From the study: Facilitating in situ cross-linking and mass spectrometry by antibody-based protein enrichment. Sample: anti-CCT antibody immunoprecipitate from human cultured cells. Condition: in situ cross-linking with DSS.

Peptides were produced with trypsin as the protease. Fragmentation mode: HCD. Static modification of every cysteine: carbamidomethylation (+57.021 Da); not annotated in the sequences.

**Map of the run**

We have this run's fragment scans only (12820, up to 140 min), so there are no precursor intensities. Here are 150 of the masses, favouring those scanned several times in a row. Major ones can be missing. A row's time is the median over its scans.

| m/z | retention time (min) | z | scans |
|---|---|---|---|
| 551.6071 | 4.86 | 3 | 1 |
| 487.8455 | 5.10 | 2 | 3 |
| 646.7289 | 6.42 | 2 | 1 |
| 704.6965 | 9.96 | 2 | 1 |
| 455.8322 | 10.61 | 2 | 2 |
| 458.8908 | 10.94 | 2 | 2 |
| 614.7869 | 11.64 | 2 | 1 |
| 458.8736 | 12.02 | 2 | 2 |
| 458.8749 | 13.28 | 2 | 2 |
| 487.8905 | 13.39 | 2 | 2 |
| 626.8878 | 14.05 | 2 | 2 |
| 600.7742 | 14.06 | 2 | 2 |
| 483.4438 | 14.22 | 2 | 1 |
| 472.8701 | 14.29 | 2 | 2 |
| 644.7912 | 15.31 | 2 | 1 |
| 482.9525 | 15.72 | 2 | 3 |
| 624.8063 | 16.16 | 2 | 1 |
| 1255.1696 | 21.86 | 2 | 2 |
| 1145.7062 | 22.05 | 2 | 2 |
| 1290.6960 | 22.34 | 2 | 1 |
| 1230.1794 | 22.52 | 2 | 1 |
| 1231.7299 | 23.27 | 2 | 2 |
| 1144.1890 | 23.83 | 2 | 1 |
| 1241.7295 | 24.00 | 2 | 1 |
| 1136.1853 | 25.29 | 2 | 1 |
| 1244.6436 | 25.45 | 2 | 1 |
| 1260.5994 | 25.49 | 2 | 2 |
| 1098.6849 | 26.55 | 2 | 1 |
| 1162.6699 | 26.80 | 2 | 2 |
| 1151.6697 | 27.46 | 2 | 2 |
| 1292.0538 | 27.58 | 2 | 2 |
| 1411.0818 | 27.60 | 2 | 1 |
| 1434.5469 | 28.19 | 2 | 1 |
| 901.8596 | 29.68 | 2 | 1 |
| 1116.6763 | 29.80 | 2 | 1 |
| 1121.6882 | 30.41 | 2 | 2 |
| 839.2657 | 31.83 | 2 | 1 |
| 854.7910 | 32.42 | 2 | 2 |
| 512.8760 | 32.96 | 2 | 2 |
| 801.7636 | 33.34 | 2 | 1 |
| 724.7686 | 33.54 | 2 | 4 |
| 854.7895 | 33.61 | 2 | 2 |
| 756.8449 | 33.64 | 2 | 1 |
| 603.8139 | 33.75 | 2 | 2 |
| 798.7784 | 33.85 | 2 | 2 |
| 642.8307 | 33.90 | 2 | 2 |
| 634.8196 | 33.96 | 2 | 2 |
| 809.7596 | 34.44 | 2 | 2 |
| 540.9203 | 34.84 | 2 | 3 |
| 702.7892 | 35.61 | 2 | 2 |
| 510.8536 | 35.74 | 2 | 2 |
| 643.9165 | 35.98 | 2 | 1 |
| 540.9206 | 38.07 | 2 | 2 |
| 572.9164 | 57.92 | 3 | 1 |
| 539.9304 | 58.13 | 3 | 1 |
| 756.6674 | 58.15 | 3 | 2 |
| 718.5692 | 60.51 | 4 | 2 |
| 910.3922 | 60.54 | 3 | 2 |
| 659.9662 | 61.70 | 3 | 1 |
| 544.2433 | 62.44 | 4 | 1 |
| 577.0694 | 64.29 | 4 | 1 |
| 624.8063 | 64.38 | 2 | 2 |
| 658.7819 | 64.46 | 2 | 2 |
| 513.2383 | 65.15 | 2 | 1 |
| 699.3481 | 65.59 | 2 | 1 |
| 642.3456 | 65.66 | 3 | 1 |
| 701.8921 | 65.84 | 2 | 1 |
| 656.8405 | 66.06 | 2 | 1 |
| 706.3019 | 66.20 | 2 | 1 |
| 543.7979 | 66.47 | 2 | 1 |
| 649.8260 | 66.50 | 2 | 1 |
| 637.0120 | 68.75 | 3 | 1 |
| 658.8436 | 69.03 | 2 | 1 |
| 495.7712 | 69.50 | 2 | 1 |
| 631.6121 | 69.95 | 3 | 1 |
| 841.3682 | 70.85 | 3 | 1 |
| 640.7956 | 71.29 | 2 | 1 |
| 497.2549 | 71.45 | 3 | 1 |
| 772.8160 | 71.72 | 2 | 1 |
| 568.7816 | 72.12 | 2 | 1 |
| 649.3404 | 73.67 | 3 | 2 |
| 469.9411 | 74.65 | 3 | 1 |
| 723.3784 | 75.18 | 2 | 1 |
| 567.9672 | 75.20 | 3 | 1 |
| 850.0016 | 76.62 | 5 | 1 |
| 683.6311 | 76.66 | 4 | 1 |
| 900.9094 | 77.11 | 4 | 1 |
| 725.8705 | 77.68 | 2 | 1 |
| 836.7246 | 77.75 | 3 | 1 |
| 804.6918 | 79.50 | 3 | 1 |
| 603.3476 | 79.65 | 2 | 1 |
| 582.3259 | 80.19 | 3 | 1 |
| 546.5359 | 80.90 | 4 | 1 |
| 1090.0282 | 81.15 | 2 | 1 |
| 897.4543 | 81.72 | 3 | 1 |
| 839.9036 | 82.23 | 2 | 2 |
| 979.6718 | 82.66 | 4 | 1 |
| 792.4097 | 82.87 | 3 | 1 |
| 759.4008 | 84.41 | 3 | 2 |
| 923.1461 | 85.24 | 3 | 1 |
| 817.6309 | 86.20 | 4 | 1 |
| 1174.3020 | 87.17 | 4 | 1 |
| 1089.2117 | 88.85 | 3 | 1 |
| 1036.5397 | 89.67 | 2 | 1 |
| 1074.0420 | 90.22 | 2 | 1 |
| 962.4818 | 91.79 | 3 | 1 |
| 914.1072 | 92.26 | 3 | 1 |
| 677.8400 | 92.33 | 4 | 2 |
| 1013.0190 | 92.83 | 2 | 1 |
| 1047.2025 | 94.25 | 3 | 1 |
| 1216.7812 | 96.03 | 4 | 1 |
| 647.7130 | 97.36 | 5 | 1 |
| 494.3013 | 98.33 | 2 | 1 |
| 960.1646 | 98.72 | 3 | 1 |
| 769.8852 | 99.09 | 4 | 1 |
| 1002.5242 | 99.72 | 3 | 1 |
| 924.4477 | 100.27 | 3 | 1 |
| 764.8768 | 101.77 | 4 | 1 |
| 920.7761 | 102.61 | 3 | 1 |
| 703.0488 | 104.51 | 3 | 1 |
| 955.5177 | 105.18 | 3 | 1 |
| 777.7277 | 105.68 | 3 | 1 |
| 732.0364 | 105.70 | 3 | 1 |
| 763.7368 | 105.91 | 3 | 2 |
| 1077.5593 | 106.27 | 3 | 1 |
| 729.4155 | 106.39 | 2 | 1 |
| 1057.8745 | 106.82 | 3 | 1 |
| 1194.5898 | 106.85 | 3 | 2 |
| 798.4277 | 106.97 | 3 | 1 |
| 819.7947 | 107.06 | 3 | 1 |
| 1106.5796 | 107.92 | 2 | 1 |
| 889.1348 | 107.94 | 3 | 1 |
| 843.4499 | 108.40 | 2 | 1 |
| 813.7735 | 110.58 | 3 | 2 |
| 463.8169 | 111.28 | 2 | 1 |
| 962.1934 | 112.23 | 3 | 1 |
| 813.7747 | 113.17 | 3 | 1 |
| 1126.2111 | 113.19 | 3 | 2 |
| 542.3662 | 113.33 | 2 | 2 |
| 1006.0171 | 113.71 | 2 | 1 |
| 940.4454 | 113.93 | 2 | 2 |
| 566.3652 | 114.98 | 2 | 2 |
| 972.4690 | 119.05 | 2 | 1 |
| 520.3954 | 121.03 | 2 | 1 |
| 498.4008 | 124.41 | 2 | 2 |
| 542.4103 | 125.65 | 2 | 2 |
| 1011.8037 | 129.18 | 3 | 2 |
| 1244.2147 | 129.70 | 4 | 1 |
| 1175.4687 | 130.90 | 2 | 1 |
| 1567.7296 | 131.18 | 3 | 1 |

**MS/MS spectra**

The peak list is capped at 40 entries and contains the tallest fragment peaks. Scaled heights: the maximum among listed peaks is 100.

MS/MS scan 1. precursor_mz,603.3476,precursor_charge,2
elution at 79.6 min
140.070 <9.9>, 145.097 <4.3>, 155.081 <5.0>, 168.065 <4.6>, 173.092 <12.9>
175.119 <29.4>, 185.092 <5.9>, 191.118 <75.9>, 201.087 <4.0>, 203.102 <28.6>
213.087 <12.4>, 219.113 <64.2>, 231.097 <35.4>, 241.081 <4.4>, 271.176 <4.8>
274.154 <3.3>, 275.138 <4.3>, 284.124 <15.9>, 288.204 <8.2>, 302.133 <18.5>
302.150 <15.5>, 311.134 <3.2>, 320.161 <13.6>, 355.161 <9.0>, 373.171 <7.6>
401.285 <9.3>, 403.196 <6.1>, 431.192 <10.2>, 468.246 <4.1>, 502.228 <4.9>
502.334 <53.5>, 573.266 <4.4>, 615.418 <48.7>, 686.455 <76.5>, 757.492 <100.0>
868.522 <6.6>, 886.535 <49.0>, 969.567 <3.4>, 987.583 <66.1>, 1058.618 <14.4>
What each peak is:
m/z 145.097: internal AT-CO
m/z 155.081: internal AT-H2O
m/z 173.092: internal AT
m/z 175.119: y1
m/z 191.118: a2
m/z 201.087: internal EA
m/z 203.102: internal TE-CO
m/z 213.087: internal TE-H2O
m/z 219.113: b2
m/z 231.097: internal TE
m/z 271.176: y2-NH3
m/z 284.124: internal ATE-H2O
m/z 288.204: y2
m/z 302.133: internal ATE
m/z 302.150: b3-H2O
m/z 320.161: b3
m/z 373.171: internal ATEA
m/z 401.285: y3
m/z 431.192: b4-H2O
m/z 502.228: b5-H2O
m/z 502.334: y4
m/z 573.266: b6-H2O
m/z 615.418: y5
m/z 686.455: y6
m/z 757.492: y7
m/z 868.522: y8-H2O
m/z 886.535: y8
m/z 969.567: y9-H2O
m/z 987.583: y9
m/z 1058.618: y10
Proposed peptide: FATEAAITILR
Reliability: 99%

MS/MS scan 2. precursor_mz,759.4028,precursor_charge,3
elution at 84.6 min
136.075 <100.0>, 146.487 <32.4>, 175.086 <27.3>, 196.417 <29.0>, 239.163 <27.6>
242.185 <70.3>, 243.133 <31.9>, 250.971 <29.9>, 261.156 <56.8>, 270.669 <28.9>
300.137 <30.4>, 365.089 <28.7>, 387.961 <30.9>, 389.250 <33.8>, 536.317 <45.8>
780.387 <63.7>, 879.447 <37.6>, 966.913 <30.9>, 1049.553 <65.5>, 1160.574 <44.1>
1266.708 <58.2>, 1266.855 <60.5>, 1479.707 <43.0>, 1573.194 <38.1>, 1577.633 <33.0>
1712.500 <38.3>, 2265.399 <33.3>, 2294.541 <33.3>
What each peak is:
m/z 242.185: b2
m/z 261.156: y2
m/z 389.250: y3
m/z 536.317: y4
m/z 780.387: y6
m/z 879.447: y7
m/z 1049.553: y9
m/z 1160.574: y10-NH3
m/z 1479.707: y13
Proposed peptide: LKLEAELGNMQGLVEDFKNK
Reliability: 90%

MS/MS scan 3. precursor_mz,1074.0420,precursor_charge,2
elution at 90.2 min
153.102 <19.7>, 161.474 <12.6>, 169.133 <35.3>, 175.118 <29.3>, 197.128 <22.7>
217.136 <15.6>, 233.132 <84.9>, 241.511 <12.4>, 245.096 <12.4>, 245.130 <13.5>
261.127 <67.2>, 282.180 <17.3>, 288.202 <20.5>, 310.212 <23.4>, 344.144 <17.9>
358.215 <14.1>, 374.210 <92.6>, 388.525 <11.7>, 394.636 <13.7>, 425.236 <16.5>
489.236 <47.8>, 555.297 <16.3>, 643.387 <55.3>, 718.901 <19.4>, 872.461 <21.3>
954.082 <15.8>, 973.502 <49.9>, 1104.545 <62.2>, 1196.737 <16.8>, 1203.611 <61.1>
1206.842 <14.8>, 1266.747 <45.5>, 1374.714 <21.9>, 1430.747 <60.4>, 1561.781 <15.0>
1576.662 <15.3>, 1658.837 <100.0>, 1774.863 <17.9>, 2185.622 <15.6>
What each peak is:
m/z 175.118: y1
m/z 197.128: b2-CH4SO
m/z 233.132: a2
m/z 261.127: b2
m/z 288.202: y2
m/z 310.212: b3-CH4SO
m/z 374.210: b3
m/z 425.236: b4-CH4SO
m/z 489.236: b4
m/z 555.297: internal PMGGIV
m/z 643.387: y6
m/z 872.461: y8
m/z 973.502: y9
m/z 1104.545: y10
m/z 1203.611: y11
m/z 1430.747: y14
m/z 1561.781: y15
m/z 1658.837: y16
Proposed peptide: M(+15.99)LLDPMGGIVMTNDGNAILR
Reliability: 99%

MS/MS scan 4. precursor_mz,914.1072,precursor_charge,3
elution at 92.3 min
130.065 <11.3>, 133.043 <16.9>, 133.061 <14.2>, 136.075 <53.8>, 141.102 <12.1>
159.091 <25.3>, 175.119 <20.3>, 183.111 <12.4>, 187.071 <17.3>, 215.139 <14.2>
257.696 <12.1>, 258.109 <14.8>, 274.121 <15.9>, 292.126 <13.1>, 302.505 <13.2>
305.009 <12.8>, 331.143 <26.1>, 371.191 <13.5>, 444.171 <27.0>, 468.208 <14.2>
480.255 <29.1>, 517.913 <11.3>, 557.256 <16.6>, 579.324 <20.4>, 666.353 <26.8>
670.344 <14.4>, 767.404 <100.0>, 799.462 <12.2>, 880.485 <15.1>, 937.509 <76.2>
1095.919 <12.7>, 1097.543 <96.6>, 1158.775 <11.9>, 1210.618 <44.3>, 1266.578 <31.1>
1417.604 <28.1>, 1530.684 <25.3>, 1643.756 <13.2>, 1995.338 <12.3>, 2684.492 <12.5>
What each peak is:
m/z 133.043: immonium C(cam)
m/z 136.075: immonium Y
m/z 175.119: y1
m/z 187.071: b2
m/z 215.139: internal IT
m/z 258.109: internal QE
m/z 274.121: internal IC
m/z 331.143: internal ICG
m/z 371.191: internal QEL
m/z 444.171: b4
m/z 480.255: y4
m/z 557.256: b5
m/z 579.324: y5
m/z 666.353: y6
m/z 670.344: b6
m/z 767.404: y7
m/z 880.485: y8
m/z 937.509: y9
m/z 1097.543: y10
m/z 1210.618: y11
m/z 1417.604: b12
m/z 1530.684: b13
m/z 1643.756: b14
Proposed peptide: ADQELLMYSHDNIICGITSVAFSR
Reliability: 99%

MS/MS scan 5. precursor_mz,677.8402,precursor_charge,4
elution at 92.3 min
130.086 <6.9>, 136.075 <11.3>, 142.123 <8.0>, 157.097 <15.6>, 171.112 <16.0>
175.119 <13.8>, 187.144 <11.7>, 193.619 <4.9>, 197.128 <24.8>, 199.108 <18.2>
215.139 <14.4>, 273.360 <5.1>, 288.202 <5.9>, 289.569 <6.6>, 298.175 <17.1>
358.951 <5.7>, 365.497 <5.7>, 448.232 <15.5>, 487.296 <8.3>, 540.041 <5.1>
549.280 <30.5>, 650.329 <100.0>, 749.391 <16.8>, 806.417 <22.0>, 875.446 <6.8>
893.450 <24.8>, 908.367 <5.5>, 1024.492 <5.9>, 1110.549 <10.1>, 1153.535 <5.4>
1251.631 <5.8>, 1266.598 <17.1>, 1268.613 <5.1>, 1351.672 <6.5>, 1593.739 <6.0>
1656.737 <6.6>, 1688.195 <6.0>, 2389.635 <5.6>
What each peak is:
m/z 136.075: immonium Y
m/z 157.097: internal GV
m/z 171.112: internal TP-CO
m/z 175.119: y1
m/z 187.144: a2
m/z 197.128: b2-H2O
m/z 199.108: internal TP
m/z 215.139: b2
m/z 288.202: y2
m/z 298.175: b3-H2O
m/z 448.232: y3
m/z 549.280: y4
m/z 650.329: y5
m/z 749.391: y6
m/z 806.417: y7
m/z 875.446: y8-H2O
m/z 893.450: y8
m/z 1024.492: y9
Proposed peptide: LTTPTYGDLNHLVSATMSGVTTCLR
Reliability: 90%

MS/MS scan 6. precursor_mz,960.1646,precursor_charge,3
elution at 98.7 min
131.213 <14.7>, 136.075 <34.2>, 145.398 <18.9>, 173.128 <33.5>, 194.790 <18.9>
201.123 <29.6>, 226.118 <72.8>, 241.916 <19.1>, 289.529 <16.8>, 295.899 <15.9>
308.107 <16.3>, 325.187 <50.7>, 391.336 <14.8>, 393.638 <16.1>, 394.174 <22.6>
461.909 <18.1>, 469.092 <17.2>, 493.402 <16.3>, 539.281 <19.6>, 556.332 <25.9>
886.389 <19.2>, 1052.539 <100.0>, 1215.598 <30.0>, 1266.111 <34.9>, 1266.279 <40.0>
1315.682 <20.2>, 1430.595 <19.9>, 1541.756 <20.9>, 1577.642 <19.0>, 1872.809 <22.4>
What each peak is:
m/z 136.075: immonium Y
m/z 173.128: a2
m/z 201.123: b2
m/z 325.187: internal PQV
m/z 539.281: internal PEAQL
m/z 556.332: b5
m/z 1052.539: y9
m/z 1215.598: y10
Proposed peptide: TVLELMNPEAQLPQVYPFAADLYQK
Reliability: 60%
Alternative assignments: another sequence or form (confidence 40%)

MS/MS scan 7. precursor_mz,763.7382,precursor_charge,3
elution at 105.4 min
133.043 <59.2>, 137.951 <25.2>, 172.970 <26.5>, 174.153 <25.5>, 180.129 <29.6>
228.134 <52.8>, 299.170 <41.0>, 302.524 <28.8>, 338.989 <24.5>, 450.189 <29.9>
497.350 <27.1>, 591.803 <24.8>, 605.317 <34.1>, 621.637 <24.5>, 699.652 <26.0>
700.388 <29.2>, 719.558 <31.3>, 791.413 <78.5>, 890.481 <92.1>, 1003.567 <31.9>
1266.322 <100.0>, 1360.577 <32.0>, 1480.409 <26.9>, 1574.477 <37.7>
What each peak is:
m/z 133.043: immonium C(cam)
m/z 228.134: b2
m/z 299.170: b3
m/z 605.317: y5
m/z 791.413: y7
m/z 890.481: y8
m/z 1003.567: y9
Proposed peptide: INALTAASEAACLIVSVDETIK
Reliability: 90%

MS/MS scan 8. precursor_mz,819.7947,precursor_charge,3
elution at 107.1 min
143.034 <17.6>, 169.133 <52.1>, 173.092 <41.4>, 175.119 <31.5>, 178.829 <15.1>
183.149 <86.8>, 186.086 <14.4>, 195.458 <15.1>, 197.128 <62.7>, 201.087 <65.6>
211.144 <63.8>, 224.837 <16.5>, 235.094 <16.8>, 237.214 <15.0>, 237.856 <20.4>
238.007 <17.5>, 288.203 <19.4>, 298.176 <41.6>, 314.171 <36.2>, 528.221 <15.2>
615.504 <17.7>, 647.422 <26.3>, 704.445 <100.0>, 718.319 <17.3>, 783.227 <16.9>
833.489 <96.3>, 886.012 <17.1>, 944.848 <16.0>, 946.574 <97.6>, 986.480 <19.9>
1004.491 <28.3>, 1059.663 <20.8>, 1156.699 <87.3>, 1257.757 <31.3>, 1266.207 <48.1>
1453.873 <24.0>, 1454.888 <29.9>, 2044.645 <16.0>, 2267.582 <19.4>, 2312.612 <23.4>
What each peak is:
m/z 169.133: internal PV-CO
m/z 173.092: a2
m/z 175.119: y1
m/z 183.149: internal LP-CO
m/z 197.128: internal PV
m/z 201.087: b2
m/z 211.144: internal LP
m/z 288.203: y2
m/z 298.176: internal PVT
m/z 314.171: b3
m/z 647.422: y5
m/z 704.445: y6
m/z 833.489: y7
m/z 946.574: y8
m/z 986.480: b9-H2O
m/z 1004.491: b9
m/z 1059.663: y9
m/z 1156.699: y10
m/z 1257.757: y11
m/z 1453.873: y13
m/z 1454.888: y13 isotope
Proposed peptide: AELATEEFLPVTPILEGFVILR
Reliability: 99%

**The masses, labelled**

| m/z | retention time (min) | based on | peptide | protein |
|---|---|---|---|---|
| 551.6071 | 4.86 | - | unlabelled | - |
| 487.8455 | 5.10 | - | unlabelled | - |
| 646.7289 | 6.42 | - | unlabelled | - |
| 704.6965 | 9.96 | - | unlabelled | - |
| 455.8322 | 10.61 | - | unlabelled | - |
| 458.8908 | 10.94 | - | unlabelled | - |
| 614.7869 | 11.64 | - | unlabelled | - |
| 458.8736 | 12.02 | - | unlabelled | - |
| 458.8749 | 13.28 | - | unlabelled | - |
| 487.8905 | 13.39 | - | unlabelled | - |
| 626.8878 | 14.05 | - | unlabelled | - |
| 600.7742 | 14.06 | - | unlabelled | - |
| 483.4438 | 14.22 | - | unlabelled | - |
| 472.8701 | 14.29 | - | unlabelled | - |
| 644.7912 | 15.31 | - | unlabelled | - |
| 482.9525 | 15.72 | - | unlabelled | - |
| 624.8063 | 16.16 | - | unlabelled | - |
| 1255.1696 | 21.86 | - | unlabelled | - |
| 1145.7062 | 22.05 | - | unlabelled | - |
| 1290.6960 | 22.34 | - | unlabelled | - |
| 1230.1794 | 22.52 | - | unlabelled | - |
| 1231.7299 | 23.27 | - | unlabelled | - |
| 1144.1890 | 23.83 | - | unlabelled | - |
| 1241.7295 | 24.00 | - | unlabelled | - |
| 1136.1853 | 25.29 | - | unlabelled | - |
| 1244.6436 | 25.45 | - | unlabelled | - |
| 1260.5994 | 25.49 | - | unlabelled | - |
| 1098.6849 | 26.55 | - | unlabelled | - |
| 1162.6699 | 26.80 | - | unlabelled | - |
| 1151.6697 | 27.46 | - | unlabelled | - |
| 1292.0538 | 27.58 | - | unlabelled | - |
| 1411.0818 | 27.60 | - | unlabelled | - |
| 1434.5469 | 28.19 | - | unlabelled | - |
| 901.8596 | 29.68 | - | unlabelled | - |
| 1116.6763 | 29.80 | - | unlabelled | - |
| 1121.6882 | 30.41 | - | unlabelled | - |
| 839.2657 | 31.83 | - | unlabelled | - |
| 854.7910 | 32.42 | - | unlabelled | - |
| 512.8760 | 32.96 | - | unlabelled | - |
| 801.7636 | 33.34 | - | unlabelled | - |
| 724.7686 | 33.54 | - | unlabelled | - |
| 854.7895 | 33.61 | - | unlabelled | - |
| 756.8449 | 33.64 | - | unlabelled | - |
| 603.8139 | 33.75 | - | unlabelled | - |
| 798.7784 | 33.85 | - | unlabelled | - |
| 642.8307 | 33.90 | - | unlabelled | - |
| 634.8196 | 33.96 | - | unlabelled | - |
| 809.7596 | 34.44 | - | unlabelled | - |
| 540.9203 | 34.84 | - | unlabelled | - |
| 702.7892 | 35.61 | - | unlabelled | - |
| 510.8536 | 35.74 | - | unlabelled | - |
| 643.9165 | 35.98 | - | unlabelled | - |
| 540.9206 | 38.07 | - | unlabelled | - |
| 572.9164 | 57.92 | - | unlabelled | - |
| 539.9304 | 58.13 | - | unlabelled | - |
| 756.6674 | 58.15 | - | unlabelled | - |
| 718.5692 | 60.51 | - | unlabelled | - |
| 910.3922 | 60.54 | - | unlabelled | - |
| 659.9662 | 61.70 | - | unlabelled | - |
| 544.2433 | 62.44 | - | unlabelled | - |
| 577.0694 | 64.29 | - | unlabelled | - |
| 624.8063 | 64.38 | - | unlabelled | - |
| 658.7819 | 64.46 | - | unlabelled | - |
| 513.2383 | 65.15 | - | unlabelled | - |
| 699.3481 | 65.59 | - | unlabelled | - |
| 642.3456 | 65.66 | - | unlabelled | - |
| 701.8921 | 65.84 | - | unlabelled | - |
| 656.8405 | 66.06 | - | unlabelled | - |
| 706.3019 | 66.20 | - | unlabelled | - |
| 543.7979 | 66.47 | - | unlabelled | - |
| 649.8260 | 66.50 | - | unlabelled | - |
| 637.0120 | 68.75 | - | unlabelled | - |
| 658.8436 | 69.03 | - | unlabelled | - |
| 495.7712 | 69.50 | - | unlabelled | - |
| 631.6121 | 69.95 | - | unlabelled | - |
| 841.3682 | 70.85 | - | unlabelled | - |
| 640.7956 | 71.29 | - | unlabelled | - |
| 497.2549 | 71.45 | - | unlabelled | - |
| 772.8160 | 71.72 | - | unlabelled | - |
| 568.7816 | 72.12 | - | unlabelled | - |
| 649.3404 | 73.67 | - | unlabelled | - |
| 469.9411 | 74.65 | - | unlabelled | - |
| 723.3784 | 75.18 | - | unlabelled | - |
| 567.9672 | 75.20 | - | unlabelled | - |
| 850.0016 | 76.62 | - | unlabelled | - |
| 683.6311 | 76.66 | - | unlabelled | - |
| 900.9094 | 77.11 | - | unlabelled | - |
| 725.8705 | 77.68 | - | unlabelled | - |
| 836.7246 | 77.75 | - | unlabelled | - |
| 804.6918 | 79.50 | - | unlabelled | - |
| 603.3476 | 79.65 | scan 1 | FATEAAITILR | TCP1 |
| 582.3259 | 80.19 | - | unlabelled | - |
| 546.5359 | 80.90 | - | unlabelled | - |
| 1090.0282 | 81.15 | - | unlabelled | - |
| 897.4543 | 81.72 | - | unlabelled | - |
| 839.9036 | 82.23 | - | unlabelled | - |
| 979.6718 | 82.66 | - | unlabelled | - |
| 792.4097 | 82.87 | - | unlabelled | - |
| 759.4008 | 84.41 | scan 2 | LKLEAELGNMQGLVEDFKNK | KRT8 (or a close relative) |
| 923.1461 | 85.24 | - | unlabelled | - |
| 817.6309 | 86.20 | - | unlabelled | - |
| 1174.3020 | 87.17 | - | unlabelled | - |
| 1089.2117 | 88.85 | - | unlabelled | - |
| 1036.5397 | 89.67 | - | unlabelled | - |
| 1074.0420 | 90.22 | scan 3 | M(+15.99)LLDPMGGIVMTNDGNAILR | CCT3 |
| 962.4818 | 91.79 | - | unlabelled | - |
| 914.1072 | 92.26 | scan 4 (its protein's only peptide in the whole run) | ADQELLMYSHDNIICGITSVAFSR | GNB2 (rests on one peptide) |
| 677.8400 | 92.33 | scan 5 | LTTPTYGDLNHLVSATMSGVTTCLR | TUBB (or a close relative) |
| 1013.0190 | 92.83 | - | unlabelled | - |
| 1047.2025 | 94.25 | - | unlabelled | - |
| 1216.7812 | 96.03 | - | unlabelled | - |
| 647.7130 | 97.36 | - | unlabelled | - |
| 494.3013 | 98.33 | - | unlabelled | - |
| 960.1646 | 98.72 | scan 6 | TVLELMNPEAQLPQVYPFAADLYQK (uncertain) | IQGAP1, if the peptide is right |
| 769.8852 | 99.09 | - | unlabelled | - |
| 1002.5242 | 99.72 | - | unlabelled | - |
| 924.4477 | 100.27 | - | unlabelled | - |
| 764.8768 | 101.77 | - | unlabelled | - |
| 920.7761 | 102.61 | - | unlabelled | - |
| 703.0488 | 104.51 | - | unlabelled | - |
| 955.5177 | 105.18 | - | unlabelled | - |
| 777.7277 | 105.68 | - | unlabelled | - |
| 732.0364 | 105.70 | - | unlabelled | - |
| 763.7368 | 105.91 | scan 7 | INALTAASEAACLIVSVDETIK | CCT7 |
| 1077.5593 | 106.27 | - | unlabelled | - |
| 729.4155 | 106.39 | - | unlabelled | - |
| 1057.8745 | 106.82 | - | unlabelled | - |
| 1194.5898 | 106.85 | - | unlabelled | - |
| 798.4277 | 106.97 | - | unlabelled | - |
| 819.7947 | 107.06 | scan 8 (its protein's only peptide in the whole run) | AELATEEFLPVTPILEGFVILR | PSMD2 (rests on one peptide) |
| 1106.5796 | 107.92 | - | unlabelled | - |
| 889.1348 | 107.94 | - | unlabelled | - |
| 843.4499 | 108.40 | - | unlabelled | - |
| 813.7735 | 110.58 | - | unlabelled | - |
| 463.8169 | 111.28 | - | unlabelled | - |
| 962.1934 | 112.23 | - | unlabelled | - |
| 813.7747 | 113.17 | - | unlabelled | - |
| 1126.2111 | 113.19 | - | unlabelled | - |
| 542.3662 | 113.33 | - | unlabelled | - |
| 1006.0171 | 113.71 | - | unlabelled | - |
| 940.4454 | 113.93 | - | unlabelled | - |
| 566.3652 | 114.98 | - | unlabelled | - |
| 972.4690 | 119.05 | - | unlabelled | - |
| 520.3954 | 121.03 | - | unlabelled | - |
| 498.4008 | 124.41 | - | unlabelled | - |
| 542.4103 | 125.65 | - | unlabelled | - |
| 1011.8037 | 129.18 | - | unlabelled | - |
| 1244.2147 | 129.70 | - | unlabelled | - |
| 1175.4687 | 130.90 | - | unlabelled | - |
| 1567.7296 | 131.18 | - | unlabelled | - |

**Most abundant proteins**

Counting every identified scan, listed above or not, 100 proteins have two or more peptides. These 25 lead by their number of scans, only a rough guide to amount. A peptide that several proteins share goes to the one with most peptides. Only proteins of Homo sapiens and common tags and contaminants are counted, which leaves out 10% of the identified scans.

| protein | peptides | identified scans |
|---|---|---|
| T-complex protein 1 subunit beta (CCT2, P78371) | 28 | 86 |
| T-complex protein 1 subunit epsilon (CCT5, P48643) | 27 | 75 |
| T-complex protein 1 subunit alpha (TCP1, P17987) | 24 | 64 |
| T-complex protein 1 subunit zeta (CCT6A, P40227) | 26 | 61 |
| T-complex protein 1 subunit delta (CCT4, P50991) | 21 | 51 |
| T-complex protein 1 subunit eta (CCT7, Q99832) | 24 | 42 |
| T-complex protein 1 subunit gamma (CCT3, P49368) | 21 | 39 |
| Actin, cytoplasmic 2 (ACTG1, P63261) | 13 | 37 |
| T-complex protein 1 subunit theta (CCT8, P50990) | 19 | 30 |
| Tubulin beta chain (TUBB, P07437) | 15 | 28 |
| Tubulin alpha-1B chain (TUBA1B, P68363) (or a close relative) | 14 | 25 |
| Plectin (PLEC, Q15149) | 23 | 23 |
| Myosin-9 (MYH9, P35579) | 17 | 21 |
| Keratin, type I cytoskeletal 18 (KRT18, P05783) | 13 | 21 |
| Keratin, type II cytoskeletal 8 (KRT8, P05787) | 11 | 17 |
| Keratin, type I cytoskeletal 10 (KRT10, P13645), a common contaminant | 10 | 17 |
| Keratin, type II cytoskeletal 2 epidermal (KRT2, P35908), a common contaminant | 9 | 16 |
| Keratin, type I cytoskeletal 9 (KRT9, P35527), a common contaminant | 10 | 15 |
| Cytoplasmic dynein 1 heavy chain 1 (DYNC1H1, Q14204) | 13 | 13 |
| Filamin-B (FLNB, O75369) | 11 | 11 |
| Heat shock protein HSP 90-alpha (HSP90AA1, P07900) | 10 | 11 |
| Alpha-actinin-4 (ACTN4, O43707) | 10 | 11 |
| Keratin, type II cytoskeletal 7 (KRT7, P08729) | 9 | 11 |
| Keratin, type I cytoskeletal 19 (KRT19, P08727) | 9 | 11 |
| Trypsin (P00761, Sus scrofa), a common contaminant | 6 | 11 |